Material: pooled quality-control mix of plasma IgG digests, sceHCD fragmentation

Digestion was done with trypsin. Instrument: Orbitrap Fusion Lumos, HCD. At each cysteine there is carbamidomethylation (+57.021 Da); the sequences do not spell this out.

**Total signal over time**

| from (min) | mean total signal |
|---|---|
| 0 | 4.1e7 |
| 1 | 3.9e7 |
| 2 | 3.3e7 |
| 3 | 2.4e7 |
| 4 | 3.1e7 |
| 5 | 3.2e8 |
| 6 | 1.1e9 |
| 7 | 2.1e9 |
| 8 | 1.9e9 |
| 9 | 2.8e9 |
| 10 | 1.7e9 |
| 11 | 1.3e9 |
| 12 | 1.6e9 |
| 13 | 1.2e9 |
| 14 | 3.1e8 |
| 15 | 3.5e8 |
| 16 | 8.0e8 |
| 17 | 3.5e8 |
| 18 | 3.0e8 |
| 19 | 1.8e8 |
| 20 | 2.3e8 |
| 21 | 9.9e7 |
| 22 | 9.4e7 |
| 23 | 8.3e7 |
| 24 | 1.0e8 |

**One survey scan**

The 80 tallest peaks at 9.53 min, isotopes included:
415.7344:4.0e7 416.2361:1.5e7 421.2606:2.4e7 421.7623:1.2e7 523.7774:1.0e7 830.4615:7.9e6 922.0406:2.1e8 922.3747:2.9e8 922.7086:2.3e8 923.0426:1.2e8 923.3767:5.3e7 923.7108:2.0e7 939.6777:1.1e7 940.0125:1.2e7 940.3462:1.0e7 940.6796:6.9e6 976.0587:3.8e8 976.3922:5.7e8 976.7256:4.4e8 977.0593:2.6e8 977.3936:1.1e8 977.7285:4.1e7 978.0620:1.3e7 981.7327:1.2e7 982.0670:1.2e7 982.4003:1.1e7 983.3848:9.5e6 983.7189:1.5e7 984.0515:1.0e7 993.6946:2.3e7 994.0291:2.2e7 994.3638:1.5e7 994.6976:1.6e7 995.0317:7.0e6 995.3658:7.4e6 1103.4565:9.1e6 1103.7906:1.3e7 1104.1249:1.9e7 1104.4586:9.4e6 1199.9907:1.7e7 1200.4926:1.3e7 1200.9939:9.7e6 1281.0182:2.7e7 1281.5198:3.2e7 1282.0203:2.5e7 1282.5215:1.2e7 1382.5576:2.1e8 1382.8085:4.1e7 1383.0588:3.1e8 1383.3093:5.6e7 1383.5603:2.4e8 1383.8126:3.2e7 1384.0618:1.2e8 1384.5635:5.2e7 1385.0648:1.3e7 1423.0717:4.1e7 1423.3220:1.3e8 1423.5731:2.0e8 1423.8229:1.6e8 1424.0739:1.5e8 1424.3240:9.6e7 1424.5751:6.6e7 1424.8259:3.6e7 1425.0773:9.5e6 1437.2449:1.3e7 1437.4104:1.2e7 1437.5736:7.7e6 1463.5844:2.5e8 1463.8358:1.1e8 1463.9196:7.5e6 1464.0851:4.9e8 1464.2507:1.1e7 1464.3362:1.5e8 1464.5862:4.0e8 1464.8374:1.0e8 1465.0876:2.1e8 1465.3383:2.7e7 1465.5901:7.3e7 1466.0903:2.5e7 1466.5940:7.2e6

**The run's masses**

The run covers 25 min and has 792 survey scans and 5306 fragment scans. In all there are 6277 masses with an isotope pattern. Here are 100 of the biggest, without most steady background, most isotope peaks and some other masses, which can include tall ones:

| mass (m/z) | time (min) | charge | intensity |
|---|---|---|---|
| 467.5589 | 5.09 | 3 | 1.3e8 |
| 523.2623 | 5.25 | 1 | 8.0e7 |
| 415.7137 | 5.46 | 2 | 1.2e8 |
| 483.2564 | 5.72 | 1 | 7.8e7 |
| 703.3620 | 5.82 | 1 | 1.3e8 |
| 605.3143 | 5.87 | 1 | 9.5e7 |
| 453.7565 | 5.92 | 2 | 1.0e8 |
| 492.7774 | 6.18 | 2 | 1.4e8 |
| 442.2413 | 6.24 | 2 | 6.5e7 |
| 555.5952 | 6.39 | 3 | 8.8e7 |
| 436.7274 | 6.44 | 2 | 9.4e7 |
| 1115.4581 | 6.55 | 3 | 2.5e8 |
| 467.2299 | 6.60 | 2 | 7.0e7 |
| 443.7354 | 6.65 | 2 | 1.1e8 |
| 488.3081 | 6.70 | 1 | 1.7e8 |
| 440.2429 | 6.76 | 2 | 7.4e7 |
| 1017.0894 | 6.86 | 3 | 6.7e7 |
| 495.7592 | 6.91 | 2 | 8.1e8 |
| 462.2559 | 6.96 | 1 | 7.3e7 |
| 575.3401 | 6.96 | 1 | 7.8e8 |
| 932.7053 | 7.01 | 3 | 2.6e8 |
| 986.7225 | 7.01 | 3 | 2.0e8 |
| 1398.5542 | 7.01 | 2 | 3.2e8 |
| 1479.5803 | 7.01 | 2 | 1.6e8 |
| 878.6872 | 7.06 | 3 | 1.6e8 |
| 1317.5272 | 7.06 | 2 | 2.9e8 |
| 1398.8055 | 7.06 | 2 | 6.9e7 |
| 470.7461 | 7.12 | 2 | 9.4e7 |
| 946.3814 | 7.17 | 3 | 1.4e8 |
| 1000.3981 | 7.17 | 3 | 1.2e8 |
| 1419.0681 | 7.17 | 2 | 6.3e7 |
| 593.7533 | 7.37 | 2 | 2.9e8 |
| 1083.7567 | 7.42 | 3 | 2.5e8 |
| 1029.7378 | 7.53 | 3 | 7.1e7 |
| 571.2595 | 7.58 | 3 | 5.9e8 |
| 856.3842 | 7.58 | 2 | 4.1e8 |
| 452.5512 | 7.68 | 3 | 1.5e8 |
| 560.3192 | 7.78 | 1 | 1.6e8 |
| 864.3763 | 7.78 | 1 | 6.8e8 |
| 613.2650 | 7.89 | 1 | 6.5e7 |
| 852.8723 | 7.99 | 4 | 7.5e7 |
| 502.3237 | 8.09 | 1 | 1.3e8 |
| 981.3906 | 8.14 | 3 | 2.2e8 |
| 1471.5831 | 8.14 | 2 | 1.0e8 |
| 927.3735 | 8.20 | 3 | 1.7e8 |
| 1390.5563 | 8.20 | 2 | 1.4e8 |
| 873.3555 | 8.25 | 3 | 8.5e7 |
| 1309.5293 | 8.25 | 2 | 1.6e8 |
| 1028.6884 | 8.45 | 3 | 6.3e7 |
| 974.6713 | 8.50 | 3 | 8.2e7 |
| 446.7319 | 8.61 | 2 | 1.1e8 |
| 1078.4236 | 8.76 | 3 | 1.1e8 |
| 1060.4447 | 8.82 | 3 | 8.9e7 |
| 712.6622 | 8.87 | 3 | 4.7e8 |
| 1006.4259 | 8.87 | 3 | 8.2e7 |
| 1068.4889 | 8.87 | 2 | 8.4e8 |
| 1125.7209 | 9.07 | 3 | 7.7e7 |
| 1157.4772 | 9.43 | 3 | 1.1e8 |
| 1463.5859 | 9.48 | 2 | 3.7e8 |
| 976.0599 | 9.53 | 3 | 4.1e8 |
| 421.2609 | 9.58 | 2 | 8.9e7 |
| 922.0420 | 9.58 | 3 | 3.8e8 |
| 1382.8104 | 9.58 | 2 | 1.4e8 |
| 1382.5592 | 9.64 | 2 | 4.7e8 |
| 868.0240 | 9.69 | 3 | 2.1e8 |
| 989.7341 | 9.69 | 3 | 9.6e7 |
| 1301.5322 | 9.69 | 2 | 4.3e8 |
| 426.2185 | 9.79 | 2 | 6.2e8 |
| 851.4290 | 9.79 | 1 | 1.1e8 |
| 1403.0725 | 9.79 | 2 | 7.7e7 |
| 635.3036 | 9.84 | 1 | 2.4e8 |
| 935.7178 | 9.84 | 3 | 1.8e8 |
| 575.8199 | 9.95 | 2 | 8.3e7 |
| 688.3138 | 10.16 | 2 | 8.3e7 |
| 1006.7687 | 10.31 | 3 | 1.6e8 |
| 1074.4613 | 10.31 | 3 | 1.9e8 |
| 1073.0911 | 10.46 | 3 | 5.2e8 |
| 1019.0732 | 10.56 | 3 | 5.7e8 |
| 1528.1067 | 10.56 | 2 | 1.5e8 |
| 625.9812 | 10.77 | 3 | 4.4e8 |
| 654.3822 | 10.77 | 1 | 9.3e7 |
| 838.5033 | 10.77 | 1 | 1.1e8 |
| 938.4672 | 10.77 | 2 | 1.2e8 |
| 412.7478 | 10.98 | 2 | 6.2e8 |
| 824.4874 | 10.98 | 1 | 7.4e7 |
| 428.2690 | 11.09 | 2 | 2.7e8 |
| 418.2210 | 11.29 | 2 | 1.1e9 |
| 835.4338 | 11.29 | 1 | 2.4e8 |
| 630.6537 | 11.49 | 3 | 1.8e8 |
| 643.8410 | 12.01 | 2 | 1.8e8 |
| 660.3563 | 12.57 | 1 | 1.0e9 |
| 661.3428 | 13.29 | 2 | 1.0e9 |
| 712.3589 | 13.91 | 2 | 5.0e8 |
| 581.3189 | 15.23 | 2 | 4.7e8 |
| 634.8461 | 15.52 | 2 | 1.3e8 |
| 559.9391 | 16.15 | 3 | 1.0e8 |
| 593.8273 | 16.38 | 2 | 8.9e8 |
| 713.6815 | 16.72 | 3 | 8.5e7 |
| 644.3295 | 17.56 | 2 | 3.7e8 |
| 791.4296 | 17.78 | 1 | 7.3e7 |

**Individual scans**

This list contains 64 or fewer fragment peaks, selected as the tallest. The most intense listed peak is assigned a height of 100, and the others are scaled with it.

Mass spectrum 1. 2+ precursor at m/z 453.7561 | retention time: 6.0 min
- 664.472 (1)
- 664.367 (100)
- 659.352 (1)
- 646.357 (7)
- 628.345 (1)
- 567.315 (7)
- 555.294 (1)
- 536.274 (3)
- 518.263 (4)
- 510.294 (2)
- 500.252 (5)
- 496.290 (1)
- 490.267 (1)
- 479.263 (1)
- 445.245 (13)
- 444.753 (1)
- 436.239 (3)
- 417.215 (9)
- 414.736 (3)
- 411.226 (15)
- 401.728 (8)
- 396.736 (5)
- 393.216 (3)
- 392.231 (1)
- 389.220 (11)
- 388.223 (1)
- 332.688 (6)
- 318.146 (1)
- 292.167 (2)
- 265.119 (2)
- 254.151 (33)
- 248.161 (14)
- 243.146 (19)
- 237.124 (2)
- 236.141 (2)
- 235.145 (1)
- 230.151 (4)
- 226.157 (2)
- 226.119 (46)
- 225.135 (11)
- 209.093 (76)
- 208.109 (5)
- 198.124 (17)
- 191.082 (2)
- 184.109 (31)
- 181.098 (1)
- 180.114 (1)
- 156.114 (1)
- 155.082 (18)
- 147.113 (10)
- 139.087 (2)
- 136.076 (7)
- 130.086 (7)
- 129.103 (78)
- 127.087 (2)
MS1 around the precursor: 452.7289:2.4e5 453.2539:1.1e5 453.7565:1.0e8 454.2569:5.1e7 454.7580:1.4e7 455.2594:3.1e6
Marked peaks: int(PG-CO) = 127.087 | y1-H2O+ = 129.103 | y1-NH3+ = 130.086 | imm(Y) = 136.076 | y1+ = 147.113 | int(PG) = 155.082 | b2-H2O+ = 225.135 | b2-NH3+ = 226.119 | int(KP) = 226.157 | y2-H2O+ = 230.151 | int(YT-CO) = 237.124 | b2+ = 243.146 | y2+ = 248.161 | int(PGV) = 254.151 | int(YT) = 265.119 | y6++ = 332.688 | y7-NH3++ = 388.223 | y3-H2O+ = 393.216 | y7++ = 396.736 | y3+ = 411.226 | int(PGVY) = 417.215 | prec-H2O++ = 444.753 | prec-NH3++ = 445.245 | b5-NH3+ = 479.263 | b5+ = 496.290 | y4+ = 510.294 | int(PGVYT) = 518.263 | y5+ = 567.315 | y6-H2O+ = 646.357 | b6+ = 659.352 | y6+ = 664.367
Peptide: NKPGVYTK (confidence 0.99)
Source protein: Trypsin (P00761, Sus scrofa) (or a close relative), a common contaminant

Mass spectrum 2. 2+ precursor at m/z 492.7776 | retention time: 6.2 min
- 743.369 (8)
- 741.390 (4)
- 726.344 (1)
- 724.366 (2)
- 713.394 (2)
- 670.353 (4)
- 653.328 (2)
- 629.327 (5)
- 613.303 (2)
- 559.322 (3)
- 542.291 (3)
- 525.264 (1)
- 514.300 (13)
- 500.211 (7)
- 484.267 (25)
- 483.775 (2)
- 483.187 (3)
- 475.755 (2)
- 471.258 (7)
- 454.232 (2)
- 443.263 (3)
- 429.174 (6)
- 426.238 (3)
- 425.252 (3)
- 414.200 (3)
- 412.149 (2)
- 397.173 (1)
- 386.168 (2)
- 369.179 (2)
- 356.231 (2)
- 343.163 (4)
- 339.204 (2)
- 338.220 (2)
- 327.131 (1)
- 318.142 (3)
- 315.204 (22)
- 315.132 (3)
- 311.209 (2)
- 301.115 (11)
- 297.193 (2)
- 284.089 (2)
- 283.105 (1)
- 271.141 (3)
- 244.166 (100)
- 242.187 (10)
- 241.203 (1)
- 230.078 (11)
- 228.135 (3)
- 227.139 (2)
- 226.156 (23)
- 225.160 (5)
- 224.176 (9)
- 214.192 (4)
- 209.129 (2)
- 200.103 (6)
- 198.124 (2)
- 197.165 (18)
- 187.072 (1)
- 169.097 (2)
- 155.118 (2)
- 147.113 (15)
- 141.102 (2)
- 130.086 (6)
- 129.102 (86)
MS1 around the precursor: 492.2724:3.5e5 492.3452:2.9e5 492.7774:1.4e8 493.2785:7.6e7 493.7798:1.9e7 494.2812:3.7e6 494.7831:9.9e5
Marked peaks: y1-H2O+ = 129.102 | y1-NH3+ = 130.086 | int(AP-CO) = 141.102 | y1+ = 147.113 | int(AP) = 169.097 | int(DA) = 187.072 | int(AQ) = 200.103 | a2+ = 214.192 | b2-H2O+ = 224.176 | b2-NH3+ = 225.160 | y2-H2O+ = 226.156 | y2-NH3+ = 227.139 | int(LN) = 228.135 | int(ND) = 230.078 | b2+ = 242.187 | y2+ = 244.166 | int(AQA) = 271.141 | y3-H2O+ = 297.193 | int(NDA) = 301.115 | int(DAQ) = 315.132 | y3+ = 315.204 | b3-H2O+ = 338.220 | b3-NH3+ = 339.204 | int(LND) = 343.163 | b3+ = 356.231 | int(DAQA) = 386.168 | int(LNDA) = 414.200 | y4-H2O+ = 425.252 | y4-NH3+ = 426.238 | int(NDAQ) = 429.174 | y4+ = 443.263 | b4-NH3+ = 454.232 | b4+ = 471.258 | prec-H2O++ = 483.775 | prec-NH3++ = 484.267 | y5+ = 514.300 | b5-NH3+ = 525.264 | b5+ = 542.291 | y6+ = 629.327 | b6-NH3+ = 653.328 | b6+ = 670.353 | a7+ = 713.394 | b7-NH3+ = 724.366 | y7-NH3+ = 726.344 | b7+ = 741.390 | y7+ = 743.369
Peptide: KLNDAQAPK (confidence 0.99)
Source protein: Immunoglobulin G-binding protein A (spa, P38507, Staphylococcus aureus), a common contaminant

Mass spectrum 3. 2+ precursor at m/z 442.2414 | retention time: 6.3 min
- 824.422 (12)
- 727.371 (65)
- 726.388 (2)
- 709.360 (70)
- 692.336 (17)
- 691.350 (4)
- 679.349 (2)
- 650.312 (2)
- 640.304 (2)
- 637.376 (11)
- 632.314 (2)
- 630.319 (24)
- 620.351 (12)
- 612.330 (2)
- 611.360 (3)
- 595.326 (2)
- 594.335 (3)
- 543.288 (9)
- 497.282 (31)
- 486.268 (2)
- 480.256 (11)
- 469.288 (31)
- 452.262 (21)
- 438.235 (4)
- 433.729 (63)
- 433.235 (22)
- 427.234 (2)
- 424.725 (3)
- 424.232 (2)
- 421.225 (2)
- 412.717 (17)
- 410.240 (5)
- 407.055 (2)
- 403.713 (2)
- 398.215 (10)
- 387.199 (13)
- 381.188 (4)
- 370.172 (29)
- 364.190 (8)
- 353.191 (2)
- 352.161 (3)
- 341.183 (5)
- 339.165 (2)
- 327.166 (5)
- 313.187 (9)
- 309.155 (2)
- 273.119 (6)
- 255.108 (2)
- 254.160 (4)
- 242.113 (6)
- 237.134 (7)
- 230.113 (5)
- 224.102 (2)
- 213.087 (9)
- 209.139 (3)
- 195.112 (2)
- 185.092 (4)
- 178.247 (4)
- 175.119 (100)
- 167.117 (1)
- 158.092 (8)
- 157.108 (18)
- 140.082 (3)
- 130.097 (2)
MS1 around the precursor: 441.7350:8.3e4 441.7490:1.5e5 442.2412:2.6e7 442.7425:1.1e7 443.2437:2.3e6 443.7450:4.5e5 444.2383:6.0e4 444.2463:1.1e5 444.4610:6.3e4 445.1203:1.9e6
Marked peaks: y1-H2O+ = 157.108 | y1-NH3+ = 158.092 | y1+ = 175.119 | int(PS) = 185.092 | int(PD) = 213.087 | int(PSG-H2O) = 224.102 | b2-NH3+ = 237.134 | int(PSG) = 242.113 | b2+ = 254.160 | y2-NH3+ = 273.119 | int(PSGV) = 341.183 | y7++ = 364.190 | y3-NH3+ = 370.172 | b4-NH3+ = 381.188 | y3+ = 387.199 | b4+ = 398.215 | prec-H2O++ = 433.235 | prec-NH3++ = 433.729 | int(PSGVP) = 438.235 | a5+ = 469.288 | b5-NH3+ = 480.256 | y4+ = 486.268 | b5+ = 497.282 | y5+ = 543.288 | b6+ = 594.335 | y6+ = 630.319 | b7-H2O+ = 691.350 | b7-NH3+ = 692.336 | b7+ = 709.360 | y7+ = 727.371
Peptide: RPSGVPDR (confidence 0.99)
Source protein: Immunoglobulin lambda-1 light chain (P0DOX8) (or a close relative)

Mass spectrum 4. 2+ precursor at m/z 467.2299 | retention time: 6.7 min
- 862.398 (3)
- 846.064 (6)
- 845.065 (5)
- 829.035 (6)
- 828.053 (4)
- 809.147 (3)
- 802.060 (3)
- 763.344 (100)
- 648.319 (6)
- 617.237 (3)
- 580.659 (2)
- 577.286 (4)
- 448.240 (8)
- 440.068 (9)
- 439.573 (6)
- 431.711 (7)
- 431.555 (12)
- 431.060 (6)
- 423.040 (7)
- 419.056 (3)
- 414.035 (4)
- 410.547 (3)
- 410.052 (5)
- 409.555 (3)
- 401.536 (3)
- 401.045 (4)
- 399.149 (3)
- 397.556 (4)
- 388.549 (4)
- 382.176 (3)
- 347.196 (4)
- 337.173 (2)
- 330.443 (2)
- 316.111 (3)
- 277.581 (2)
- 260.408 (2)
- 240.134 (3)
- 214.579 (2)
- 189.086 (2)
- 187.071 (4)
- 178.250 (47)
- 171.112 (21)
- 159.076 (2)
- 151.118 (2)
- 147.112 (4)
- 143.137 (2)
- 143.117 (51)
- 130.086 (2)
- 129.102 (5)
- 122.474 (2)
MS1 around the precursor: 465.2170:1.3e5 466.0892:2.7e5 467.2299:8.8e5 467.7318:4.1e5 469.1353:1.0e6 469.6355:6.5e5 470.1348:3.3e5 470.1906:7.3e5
Marked peaks: y1-H2O+ = 129.102 | y1-NH3+ = 130.086 | a2+ = 143.117 | y1+ = 147.112 | int(DA-CO) = 159.076 | b2+ = 171.112 | int(DA) = 187.071 | int(DAE) = 316.111 | y3+ = 347.196 | y7++ = 382.176 | y8++ = 431.711 | y4+ = 448.240 | y5+ = 577.286 | y6+ = 648.319 | y7+ = 763.344
Peptide: AVDAETAEK (confidence 0.99)
Source protein: Immunoglobulin G-binding protein G (spg, P06654, Streptococcus sp.), a common contaminant

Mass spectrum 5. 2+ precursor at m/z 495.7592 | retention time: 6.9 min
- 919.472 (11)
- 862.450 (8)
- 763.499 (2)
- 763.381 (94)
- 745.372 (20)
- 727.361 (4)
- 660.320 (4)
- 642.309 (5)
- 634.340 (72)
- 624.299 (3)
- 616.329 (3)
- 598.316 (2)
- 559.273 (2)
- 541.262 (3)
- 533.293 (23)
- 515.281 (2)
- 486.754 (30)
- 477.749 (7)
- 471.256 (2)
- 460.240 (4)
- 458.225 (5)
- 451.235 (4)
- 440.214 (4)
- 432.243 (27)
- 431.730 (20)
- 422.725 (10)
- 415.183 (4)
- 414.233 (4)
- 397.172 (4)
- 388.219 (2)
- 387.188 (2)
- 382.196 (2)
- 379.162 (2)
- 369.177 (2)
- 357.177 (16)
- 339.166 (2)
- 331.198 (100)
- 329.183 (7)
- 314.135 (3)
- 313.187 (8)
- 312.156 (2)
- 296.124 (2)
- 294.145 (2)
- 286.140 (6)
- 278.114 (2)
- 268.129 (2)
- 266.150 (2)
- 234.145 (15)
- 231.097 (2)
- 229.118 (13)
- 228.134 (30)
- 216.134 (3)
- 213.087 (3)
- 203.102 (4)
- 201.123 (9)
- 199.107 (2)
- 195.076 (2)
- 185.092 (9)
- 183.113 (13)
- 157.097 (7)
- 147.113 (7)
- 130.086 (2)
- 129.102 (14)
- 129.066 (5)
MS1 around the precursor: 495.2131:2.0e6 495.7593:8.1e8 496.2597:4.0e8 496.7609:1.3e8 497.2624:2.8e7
Marked peaks: b2+ = 129.066 | y1-H2O+ = 129.102 | y1-NH3+ = 130.086 | y1+ = 147.113 | int(GV) = 157.097 | int(PS) = 185.092 | int(TP) = 199.107 | int(VE-CO) = 201.123 | int(TT) = 203.102 | int(ET-H2O) = 213.087 | y2-H2O+ = 216.134 | b3+ = 228.134 | int(VE) = 229.118 | int(ET) = 231.097 | y2+ = 234.145 | int(GVE-H2O) = 268.129 | int(GVE) = 286.140 | y3-H2O+ = 313.187 | a4+ = 329.183 | y3+ = 331.198 | b4-H2O+ = 339.166 | b4+ = 357.177 | y7++ = 382.196 | int(GVET) = 387.188 | y4-H2O+ = 414.233 | y8-H2O++ = 422.725 | y8++ = 431.730 | y4+ = 432.243 | b5-H2O+ = 440.214 | y9-H2O++ = 451.235 | b5+ = 458.225 | y9++ = 460.240 | prec-H2O++ = 486.754 | y5-H2O+ = 515.281 | y5+ = 533.293 | b6-H2O+ = 541.262 | b6+ = 559.273 | y6-H2O+ = 616.329 | y6+ = 634.340 | b7-H2O+ = 642.309 | b7+ = 660.320 | y7-H2O+ = 745.372 | y7+ = 763.381 | y8+ = 862.450 | y9+ = 919.472
Peptide: AGVETTTPSK (confidence 0.99)
Source protein: Immunoglobulin lambda constant 2 (IGLC2, P0DOY2) (or a close relative)

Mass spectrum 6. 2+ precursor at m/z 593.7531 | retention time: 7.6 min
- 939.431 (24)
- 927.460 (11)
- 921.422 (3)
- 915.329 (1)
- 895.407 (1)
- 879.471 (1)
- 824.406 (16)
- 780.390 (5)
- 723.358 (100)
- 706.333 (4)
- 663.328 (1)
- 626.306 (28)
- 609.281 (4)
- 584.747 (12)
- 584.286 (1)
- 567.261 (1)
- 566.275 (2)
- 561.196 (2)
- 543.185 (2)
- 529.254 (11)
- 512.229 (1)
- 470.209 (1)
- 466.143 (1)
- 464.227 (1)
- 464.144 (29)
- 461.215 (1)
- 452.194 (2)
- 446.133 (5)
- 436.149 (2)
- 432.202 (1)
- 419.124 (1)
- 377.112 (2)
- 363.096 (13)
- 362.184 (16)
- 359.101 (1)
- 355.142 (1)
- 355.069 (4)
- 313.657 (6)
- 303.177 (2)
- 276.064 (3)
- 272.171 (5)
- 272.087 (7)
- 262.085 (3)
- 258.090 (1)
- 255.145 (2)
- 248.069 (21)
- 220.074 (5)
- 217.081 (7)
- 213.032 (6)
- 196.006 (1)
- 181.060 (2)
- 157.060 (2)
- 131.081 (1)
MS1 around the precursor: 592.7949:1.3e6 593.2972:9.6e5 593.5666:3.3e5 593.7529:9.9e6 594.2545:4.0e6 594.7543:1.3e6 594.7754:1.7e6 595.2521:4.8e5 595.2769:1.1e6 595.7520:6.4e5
Marked peaks: int(DT) = 217.081 | a2+ = 220.074 | b2+ = 248.069 | y2-NH3+ = 255.145 | int(PC) = 258.090 | y2+ = 272.171 | int(CD) = 276.064 | y5++ = 313.657 | int(PPC) = 355.142 | int(CDT-H2O) = 359.101 | y6++ = 362.184 | b3+ = 363.096 | int(CDT) = 377.112 | y3+ = 432.202 | a4+ = 436.149 | b4-H2O+ = 446.133 | int(PPPC) = 452.194 | y8-H2O++ = 461.215 | b4+ = 464.144 | y4-NH3+ = 512.229 | y4+ = 529.254 | b5-H2O+ = 543.185 | b5+ = 561.196 | prec-H2O++ = 584.747 | y5-NH3+ = 609.281 | y5+ = 626.306 | y6-NH3+ = 706.333 | y6+ = 723.358 | y7+ = 824.406 | b8+ = 915.329 | y8-H2O+ = 921.422 | y8+ = 939.431
Peptide: SCDTPPPCPR (confidence 0.99)
Source protein: Immunoglobulin heavy constant gamma 3 (IGHG3, P01860)

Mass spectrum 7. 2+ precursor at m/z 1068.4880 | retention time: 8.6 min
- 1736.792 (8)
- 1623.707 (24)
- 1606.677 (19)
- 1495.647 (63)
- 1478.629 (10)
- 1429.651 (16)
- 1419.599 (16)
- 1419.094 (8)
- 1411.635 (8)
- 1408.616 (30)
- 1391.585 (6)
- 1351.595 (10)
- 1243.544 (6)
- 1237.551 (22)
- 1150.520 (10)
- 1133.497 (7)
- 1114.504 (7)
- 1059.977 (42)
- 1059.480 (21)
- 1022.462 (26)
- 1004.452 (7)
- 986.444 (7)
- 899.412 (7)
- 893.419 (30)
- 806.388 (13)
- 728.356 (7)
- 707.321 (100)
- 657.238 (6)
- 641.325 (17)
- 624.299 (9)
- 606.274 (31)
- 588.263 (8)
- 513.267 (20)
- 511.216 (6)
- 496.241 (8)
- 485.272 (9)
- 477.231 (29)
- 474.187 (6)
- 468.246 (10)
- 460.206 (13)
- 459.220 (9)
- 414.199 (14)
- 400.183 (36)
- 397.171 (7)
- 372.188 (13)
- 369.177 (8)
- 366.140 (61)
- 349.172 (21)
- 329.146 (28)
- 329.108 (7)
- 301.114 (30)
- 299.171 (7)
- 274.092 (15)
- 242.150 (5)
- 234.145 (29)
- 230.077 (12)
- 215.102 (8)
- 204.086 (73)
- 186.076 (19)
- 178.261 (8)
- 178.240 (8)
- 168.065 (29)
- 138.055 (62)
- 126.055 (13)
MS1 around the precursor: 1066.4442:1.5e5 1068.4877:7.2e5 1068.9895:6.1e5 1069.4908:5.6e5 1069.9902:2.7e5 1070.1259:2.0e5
Marked peaks: b2+ = 215.102 | int(DN) = 230.077 | y2+ = 234.145 | int(LQ) = 242.150 | int(NAL) = 299.171 | int(DNA) = 301.114 | b3+ = 329.146 | y3+ = 349.172 | a4+ = 372.188 | b4+ = 400.183 | int(DNAL) = 414.199 | y4-H2O+ = 459.220 | y4-NH3+ = 460.206 | y4+ = 477.231 | a5+ = 485.272 | b5-NH3+ = 496.241 | b5+ = 513.267 | y5-H2O+ = 588.263 | y5+ = 606.274 | b6-NH3+ = 624.299 | b6+ = 641.325 | y6+ = 707.321 | b7+ = 728.356 | y7+ = 806.388 | y8+ = 893.419 | b9+ = 899.412 | b10+ = 986.444 | y9-H2O+ = 1004.452 | y9+ = 1022.462 | prec-H2O++ = 1059.480 | prec-NH3++ = 1059.977 | b11+ = 1114.504 | y10-NH3+ = 1133.497 | y10+ = 1150.520 | y11+ = 1237.551 | b12+ = 1243.544 | y12+ = 1351.595 | y13-NH3+ = 1391.585 | y13+ = 1408.616 | b14-H2O+ = 1411.635 | b14+ = 1429.651 | y14-NH3+ = 1478.629 | y14+ = 1495.647 | y15-NH3+ = 1606.677 | y15+ = 1623.707 | y16+ = 1736.792
Peptide: VDNALQSGNSQESVTEQDSK (confidence 0.99)
Source protein: Immunoglobulin kappa light chain (P0DOX7) (or a close relative)

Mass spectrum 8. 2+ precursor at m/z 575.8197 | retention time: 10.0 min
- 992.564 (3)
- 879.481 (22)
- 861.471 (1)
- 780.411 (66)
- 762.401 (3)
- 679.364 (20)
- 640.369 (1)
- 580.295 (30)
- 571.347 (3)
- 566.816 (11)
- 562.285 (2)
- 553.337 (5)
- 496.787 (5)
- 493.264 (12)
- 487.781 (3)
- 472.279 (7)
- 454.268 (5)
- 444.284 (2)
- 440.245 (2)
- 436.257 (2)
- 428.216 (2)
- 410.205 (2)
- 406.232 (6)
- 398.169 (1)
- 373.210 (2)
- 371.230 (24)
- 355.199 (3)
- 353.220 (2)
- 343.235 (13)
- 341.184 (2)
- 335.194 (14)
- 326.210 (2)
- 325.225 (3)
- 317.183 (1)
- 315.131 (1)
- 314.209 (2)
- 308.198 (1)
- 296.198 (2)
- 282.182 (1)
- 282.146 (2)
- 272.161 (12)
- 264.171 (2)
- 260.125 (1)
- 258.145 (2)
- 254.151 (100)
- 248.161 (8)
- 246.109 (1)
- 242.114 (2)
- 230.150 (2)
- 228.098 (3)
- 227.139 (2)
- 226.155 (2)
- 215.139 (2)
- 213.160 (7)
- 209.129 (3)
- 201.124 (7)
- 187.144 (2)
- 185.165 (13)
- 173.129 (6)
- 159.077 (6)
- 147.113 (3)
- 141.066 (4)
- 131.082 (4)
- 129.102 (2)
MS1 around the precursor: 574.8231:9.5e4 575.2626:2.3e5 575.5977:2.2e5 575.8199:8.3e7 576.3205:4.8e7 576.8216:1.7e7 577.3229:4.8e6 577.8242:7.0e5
Marked peaks: y1-H2O+ = 129.102 | a2+ = 131.082 | b2-H2O+ = 141.066 | y1+ = 147.113 | b2+ = 159.077 | int(VT-CO) = 173.129 | int(LV-CO) = 185.165 | int(TL-CO) = 187.144 | int(VT) = 201.124 | int(LV) = 213.160 | int(TL) = 215.139 | int(SSA-H2O) = 228.098 | y2-H2O+ = 230.150 | int(AST-H2O) = 242.114 | int(SSA) = 246.109 | y2+ = 248.161 | b3-H2O+ = 254.151 | int(AST) = 260.125 | b3+ = 272.161 | int(TLV-H2O) = 296.198 | int(TLV) = 314.209 | y3-H2O+ = 317.183 | y3+ = 335.194 | a4+ = 343.235 | b4-H2O+ = 353.220 | b4+ = 371.230 | y4+ = 406.232 | y9++ = 440.245 | a5+ = 444.284 | b5-H2O+ = 454.268 | b5+ = 472.279 | y10-H2O++ = 487.781 | y5+ = 493.264 | y10++ = 496.787 | b6-H2O+ = 553.337 | y6-H2O+ = 562.285 | prec-H2O++ = 566.816 | b6+ = 571.347 | y6+ = 580.295 | b7-H2O+ = 640.369 | y7+ = 679.364 | y8-H2O+ = 762.401 | y8+ = 780.411 | y9-H2O+ = 861.471 | y9+ = 879.481 | y10+ = 992.564
Peptide: GTLVTVSSASTK (confidence 0.99)
Source protein: Immunoglobulin gamma-1 heavy chain (P0DOX5)

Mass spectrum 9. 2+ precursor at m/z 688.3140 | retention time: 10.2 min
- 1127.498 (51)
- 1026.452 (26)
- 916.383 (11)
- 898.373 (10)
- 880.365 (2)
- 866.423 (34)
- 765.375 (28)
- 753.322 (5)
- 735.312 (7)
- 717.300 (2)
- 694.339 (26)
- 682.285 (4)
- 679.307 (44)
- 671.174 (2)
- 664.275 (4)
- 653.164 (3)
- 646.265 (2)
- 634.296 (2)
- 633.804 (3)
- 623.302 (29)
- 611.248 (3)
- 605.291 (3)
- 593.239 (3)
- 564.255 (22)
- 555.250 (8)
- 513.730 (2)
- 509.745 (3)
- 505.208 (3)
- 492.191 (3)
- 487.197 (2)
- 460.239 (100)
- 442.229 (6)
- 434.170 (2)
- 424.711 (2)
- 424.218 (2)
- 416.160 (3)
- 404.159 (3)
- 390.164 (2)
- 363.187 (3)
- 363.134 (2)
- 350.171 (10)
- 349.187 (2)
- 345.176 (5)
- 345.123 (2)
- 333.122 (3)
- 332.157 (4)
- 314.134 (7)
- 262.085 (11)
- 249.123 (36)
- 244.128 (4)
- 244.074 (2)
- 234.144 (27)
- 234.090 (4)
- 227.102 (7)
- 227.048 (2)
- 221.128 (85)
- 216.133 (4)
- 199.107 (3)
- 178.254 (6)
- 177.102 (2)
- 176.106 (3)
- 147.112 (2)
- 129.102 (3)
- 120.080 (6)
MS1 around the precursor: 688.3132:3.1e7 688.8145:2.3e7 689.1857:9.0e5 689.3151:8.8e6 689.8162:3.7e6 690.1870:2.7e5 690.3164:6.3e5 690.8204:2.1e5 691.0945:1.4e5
Marked peaks: imm(F) = 120.080 | y1-H2O+ = 129.102 | y1+ = 147.112 | int(PE-CO) = 199.107 | y2-H2O+ = 216.133 | a2+ = 221.128 | int(PE) = 227.102 | int(TC-CO) = 234.090 | y2+ = 234.144 | int(TC-H2O) = 244.074 | int(TAA) = 244.128 | b2+ = 249.123 | int(TC) = 262.085 | int(PES) = 314.134 | b3-H2O+ = 332.157 | int(CTA) = 333.122 | int(TCT-H2O) = 345.123 | y3-H2O+ = 345.176 | b3+ = 350.171 | int(TCT) = 363.134 | y3+ = 363.187 | int(YPE) = 390.164 | int(CTAA) = 404.159 | y8-H2O++ = 424.711 | int(TCTA) = 434.170 | y4-H2O+ = 442.229 | y4+ = 460.239 | b4-H2O+ = 492.191 | y9++ = 513.730 | y10-H2O++ = 555.250 | y10++ = 564.255 | b5-H2O+ = 593.239 | y5-H2O+ = 605.291 | b5+ = 611.248 | y5+ = 623.302 | b6-H2O+ = 664.275 | prec-H2O++ = 679.307 | b6+ = 682.285 | y6+ = 694.339 | b7-H2O+ = 735.312 | b7+ = 753.322 | y7+ = 765.375 | y8+ = 866.423 | b8-H2O+ = 898.373 | b8+ = 916.383 | y9+ = 1026.452 | y10+ = 1127.498
Peptide: TFTCTAAYPESK (confidence 0.99)
Source protein: Immunoglobulin heavy constant alpha 1 (IGHA1, P01876)

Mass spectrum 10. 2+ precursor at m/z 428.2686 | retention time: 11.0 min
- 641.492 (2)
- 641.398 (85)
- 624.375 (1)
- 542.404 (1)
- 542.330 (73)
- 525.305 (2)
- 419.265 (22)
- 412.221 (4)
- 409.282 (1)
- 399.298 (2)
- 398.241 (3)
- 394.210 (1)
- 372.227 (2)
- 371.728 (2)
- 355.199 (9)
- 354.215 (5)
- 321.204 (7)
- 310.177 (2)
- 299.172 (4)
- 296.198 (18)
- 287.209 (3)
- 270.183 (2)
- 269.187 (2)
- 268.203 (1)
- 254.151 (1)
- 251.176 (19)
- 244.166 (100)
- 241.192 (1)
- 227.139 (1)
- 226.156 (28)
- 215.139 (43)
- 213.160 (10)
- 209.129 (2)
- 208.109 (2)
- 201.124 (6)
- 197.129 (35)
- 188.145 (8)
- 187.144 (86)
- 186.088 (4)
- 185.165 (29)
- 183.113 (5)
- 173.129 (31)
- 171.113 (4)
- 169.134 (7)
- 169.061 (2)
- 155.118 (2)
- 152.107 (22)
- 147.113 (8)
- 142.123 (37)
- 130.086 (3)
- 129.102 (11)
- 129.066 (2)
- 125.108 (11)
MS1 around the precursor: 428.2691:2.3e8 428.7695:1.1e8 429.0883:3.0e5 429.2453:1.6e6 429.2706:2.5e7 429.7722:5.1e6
Marked peaks: y1-H2O+ = 129.102 | y1-NH3+ = 130.086 | y1+ = 147.113 | b2-NH3+ = 169.061 | b2+ = 186.088 | y2-H2O+ = 226.156 | y2-NH3+ = 227.139 | y2+ = 244.166 | y5-H2O++ = 270.183 | b3+ = 299.172 | prec-H2O++ = 419.265
Peptide: QGLTVLPK (confidence 0.45); or something else (confidence 0.55)
Source protein: Isoform 3 of Nuclear pore complex protein Nup153 (NUP153, P49790-3), if the peptide is right

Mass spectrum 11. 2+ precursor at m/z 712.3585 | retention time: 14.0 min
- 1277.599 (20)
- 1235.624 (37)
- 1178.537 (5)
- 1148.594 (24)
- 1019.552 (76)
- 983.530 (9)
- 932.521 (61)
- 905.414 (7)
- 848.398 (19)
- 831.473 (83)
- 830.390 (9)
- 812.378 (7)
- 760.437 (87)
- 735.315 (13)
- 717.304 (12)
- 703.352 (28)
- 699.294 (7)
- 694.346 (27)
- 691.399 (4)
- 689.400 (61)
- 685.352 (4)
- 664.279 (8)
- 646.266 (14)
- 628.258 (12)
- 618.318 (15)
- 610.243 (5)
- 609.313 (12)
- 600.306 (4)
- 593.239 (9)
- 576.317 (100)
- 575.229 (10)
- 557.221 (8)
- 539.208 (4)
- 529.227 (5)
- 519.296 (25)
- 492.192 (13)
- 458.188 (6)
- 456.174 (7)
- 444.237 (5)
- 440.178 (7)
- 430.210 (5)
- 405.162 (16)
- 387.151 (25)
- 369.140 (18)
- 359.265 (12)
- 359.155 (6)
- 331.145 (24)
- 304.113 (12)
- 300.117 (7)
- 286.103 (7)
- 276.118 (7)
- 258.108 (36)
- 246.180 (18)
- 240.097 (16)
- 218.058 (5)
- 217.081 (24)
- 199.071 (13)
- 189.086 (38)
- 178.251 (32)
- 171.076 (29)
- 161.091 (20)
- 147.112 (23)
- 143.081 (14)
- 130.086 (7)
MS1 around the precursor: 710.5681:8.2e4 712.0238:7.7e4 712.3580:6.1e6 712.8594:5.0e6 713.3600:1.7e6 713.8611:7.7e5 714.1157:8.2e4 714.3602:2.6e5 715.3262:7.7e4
Marked peaks: y1-NH3+ = 130.086 | int(AA) = 143.081 | y1+ = 147.112 | a2+ = 161.091 | b2-H2O+ = 171.076 | b2+ = 189.086 | int(SE-H2O) = 199.071 | int(SE) = 217.081 | int(GC) = 218.058 | y2+ = 246.180 | b3-H2O+ = 258.108 | b3+ = 276.118 | int(SES-H2O) = 286.103 | int(SES) = 304.113 | int(LGC) = 331.145 | y3+ = 359.265 | b4-H2O+ = 387.151 | b4+ = 405.162 | int(GCLV) = 430.210 | b5+ = 492.192 | y4+ = 519.296 | b6-H2O+ = 575.229 | y5+ = 576.317 | b6+ = 593.239 | y12-H2O++ = 609.313 | y12++ = 618.318 | b7-H2O+ = 646.266 | b7+ = 664.279 | y6+ = 689.400 | prec-H2O++ = 703.352 | b8-H2O+ = 717.304 | b8+ = 735.315 | y7+ = 760.437 | b9-H2O+ = 830.390 | y8+ = 831.473 | b9+ = 848.398 | b10+ = 905.414 | y9+ = 932.521 | y10+ = 1019.552 | y11+ = 1148.594 | b12+ = 1178.537 | y12+ = 1235.624 | b13+ = 1277.599
Peptide: STSESTAALGCLVK (confidence 0.99)
Source protein: Immunoglobulin heavy constant gamma 2 (IGHG2, P01859) (or a close relative)

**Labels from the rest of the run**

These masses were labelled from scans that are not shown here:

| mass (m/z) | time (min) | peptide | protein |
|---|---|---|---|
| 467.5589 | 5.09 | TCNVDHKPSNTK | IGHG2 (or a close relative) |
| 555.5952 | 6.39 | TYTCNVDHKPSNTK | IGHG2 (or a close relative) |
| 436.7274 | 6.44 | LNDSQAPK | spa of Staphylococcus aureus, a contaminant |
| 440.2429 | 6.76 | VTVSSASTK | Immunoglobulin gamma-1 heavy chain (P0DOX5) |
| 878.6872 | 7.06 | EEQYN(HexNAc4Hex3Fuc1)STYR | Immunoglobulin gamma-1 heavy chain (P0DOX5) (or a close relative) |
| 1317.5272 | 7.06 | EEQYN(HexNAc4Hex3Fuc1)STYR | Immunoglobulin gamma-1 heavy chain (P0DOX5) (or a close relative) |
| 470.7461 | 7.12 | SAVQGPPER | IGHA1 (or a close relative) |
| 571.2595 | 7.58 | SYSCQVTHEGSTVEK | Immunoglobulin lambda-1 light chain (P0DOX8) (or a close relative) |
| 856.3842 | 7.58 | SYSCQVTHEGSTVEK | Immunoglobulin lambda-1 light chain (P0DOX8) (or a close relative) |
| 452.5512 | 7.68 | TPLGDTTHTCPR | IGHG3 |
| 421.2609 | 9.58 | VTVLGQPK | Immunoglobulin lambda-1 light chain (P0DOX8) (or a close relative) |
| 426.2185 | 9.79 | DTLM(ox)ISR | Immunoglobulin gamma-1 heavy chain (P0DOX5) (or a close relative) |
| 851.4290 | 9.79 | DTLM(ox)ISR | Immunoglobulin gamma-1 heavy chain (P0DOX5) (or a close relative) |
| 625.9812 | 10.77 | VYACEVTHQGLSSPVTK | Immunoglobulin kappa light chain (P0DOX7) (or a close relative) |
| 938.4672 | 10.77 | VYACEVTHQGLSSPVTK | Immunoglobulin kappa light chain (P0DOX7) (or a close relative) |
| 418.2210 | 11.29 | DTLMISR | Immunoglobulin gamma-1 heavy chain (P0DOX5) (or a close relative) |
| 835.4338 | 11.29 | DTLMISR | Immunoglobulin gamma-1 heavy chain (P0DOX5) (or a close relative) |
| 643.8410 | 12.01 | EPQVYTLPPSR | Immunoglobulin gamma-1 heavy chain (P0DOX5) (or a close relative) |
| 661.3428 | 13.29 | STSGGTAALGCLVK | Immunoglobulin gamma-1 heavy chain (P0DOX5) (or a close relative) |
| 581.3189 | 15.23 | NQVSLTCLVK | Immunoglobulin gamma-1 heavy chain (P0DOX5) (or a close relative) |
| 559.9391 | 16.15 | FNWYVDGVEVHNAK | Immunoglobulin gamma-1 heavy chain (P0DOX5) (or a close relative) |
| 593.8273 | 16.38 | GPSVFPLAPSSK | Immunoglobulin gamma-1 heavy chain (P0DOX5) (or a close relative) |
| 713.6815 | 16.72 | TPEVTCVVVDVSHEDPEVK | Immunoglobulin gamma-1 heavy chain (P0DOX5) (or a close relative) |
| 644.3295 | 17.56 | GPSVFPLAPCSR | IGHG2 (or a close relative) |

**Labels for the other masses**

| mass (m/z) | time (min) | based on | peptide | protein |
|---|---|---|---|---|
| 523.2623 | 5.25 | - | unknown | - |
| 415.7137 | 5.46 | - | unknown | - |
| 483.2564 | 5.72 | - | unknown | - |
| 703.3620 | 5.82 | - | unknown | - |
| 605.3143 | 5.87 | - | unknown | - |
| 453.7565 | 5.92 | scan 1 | NKPGVYTK | Trypsin (P00761) of Sus scrofa (or a close relative), a contaminant |
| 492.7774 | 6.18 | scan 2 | KLNDAQAPK | spa of Staphylococcus aureus, a contaminant |
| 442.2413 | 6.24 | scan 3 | RPSGVPDR | Immunoglobulin lambda-1 light chain (P0DOX8) (or a close relative) |
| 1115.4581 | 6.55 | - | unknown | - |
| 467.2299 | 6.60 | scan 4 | AVDAETAEK | spg of Streptococcus sp., a contaminant |
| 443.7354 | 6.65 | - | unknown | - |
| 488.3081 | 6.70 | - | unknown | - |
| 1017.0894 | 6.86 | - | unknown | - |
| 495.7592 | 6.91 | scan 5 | AGVETTTPSK | IGLC2 (or a close relative) |
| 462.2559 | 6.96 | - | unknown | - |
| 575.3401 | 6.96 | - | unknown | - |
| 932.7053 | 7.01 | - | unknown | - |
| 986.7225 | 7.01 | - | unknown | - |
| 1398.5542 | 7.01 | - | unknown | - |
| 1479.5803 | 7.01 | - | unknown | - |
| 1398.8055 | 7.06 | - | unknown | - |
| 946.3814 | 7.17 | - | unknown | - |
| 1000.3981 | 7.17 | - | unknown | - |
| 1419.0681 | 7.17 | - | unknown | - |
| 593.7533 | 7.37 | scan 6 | SCDTPPPCPR | IGHG3 |
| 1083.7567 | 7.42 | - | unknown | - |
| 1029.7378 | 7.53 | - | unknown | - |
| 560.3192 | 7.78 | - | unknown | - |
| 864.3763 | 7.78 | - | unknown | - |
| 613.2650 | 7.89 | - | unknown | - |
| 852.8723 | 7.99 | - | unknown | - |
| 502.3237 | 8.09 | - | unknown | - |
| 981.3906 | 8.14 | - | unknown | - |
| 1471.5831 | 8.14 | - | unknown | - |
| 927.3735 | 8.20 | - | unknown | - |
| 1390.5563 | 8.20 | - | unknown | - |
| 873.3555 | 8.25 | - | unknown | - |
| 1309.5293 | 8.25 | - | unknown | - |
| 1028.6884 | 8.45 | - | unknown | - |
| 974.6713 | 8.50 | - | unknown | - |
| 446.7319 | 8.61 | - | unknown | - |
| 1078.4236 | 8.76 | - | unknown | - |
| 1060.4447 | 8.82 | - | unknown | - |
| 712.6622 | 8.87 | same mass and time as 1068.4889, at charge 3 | VDNALQSGNSQESVTEQDSK | Immunoglobulin kappa light chain (P0DOX7) (or a close relative) |
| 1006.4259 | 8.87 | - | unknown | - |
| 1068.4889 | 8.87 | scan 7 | VDNALQSGNSQESVTEQDSK | Immunoglobulin kappa light chain (P0DOX7) (or a close relative) |
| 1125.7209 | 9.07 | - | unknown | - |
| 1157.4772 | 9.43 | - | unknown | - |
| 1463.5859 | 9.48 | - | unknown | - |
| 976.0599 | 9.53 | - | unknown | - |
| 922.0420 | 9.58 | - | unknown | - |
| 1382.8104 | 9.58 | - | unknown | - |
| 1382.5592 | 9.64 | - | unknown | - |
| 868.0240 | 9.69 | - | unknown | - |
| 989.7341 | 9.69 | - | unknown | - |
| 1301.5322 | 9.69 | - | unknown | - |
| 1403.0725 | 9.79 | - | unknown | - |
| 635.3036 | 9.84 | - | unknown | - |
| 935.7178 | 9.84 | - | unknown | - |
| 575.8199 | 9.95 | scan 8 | GTLVTVSSASTK | Immunoglobulin gamma-1 heavy chain (P0DOX5) |
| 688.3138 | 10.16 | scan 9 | TFTCTAAYPESK | IGHA1 |
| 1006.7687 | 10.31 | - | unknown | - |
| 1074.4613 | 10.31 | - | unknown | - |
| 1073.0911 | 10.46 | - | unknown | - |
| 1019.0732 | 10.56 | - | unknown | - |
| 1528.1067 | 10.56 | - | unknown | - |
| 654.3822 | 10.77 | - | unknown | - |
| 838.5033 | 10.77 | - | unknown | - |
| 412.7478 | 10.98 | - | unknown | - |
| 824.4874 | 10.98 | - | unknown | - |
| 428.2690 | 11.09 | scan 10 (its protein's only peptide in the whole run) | QGLTVLPK (only a guess) | NUP153, if the peptide is right (rests on one peptide) |
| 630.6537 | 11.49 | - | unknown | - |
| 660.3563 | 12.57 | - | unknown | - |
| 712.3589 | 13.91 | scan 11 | STSESTAALGCLVK | IGHG2 (or a close relative) |
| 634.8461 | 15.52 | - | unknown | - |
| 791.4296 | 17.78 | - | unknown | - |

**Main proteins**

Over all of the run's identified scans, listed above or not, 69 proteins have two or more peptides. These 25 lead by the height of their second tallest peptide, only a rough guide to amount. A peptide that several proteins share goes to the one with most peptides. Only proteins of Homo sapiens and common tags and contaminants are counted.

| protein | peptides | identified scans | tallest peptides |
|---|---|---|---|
| Immunoglobulin gamma-1 heavy chain (P0DOX5) | 56 | 116 | 1.1e9 1.1e9 1.0e9 |
| Immunoglobulin heavy constant gamma 2 (IGHG2, P01859) | 23 | 64 | 5.0e8 4.7e8 3.7e8 |
| Immunoglobulin kappa light chain (P0DOX7) (or a close relative) | 26 | 48 | 8.4e8 4.4e8 8.0e7 |
| Immunoglobulin heavy constant gamma 3 (IGHG3, P01860) | 6 | 12 | 2.9e8 1.5e8 1.2e7 |
| Trypsin (P00761, Sus scrofa), a common contaminant | 11 | 21 | 2.0e8 1.3e8 1.0e8 |
| Immunoglobulin G-binding protein A (spa, P38507, Staphylococcus aureus), a common contaminant | 21 | 32 | 1.4e8 9.4e7 5.0e7 |
| Immunoglobulin heavy constant alpha 1 (IGHA1, P01876) | 13 | 20 | 1.4e8 9.4e7 8.3e7 |
| Immunoglobulin lambda-1 light chain (P0DOX8) (or a close relative) | 14 | 24 | 5.9e8 8.9e7 8.3e7 |
| Immunoglobulin heavy constant gamma 4 (IGHG4, P01861) | 5 | 16 | 1.6e8 6.2e7 3.8e6 |
| Immunoglobulin heavy constant mu (IGHM, P01871) | 20 | 64 | 6.0e7 4.6e7 4.4e7 |
| Immunoglobulin alpha-2 heavy chain (P0DOX2) | 20 | 43 | 1.9e8 4.0e7 3.4e7 |
| Immunoglobulin lambda constant 2 (IGLC2, P0DOY2) (or a close relative) | 3 | 10 | 8.1e8 3.0e7 9.5e5 |
| Immunoglobulin kappa variable 3-20 (IGKV3-20, P01619) | 7 | 13 | 3.0e7 2.0e7 3.7e6 |
| Immunoglobulin lambda variable 3-27 (IGLV3-27, P01718) | 3 | 3 | 4.5e7 1.3e7 1.5e6 |
| Immunoglobulin J chain (JCHAIN, P01591) | 6 | 11 | 2.8e7 1.2e7 7.9e6 |
| Complement C1q subcomponent subunit A (C1QA, P02745) | 2 | 2 | 9.9e6 8.9e6 |
| Immunoglobulin heavy variable 3-7 (IGHV3-7, P01780) | 5 | 6 | 1.8e7 7.8e6 4.6e6 |
| Immunoglobulin lambda variable 1-51 (IGLV1-51, P01701) | 3 | 3 | 7.2e7 7.7e6 3.4e6 |
| Immunoglobulin kappa variable 2D-29 (IGKV2D-29, A0A075B6S2) (or a close relative) | 3 | 3 | 8.4e7 7.0e6 7.8e5 |
| Complement C1q subcomponent subunit C (C1QC, P02747) | 5 | 5 | 1.5e7 6.1e6 5.4e6 |
| Immunoglobulin lambda variable 7-46 (IGLV7-46, A0A075B6I9) | 3 | 3 | 1.3e7 6.0e6 3.3e5 |
| Fibronectin (FN1, P02751) | 37 | 53 | 5.9e6 5.9e6 4.5e6 |
| C4b-binding protein alpha chain (C4BPA, P04003) | 12 | 16 | 6.5e6 5.0e6 4.3e6 |
| Immunoglobulin kappa variable 1-27 (IGKV1-27, A0A075B6S5) (or a close relative) | 7 | 8 | 1.5e7 4.9e6 4.1e6 |
| Immunoglobulin lambda variable 1-47 (IGLV1-47, P01700) | 5 | 5 | 7.0e6 4.8e6 2.8e6 |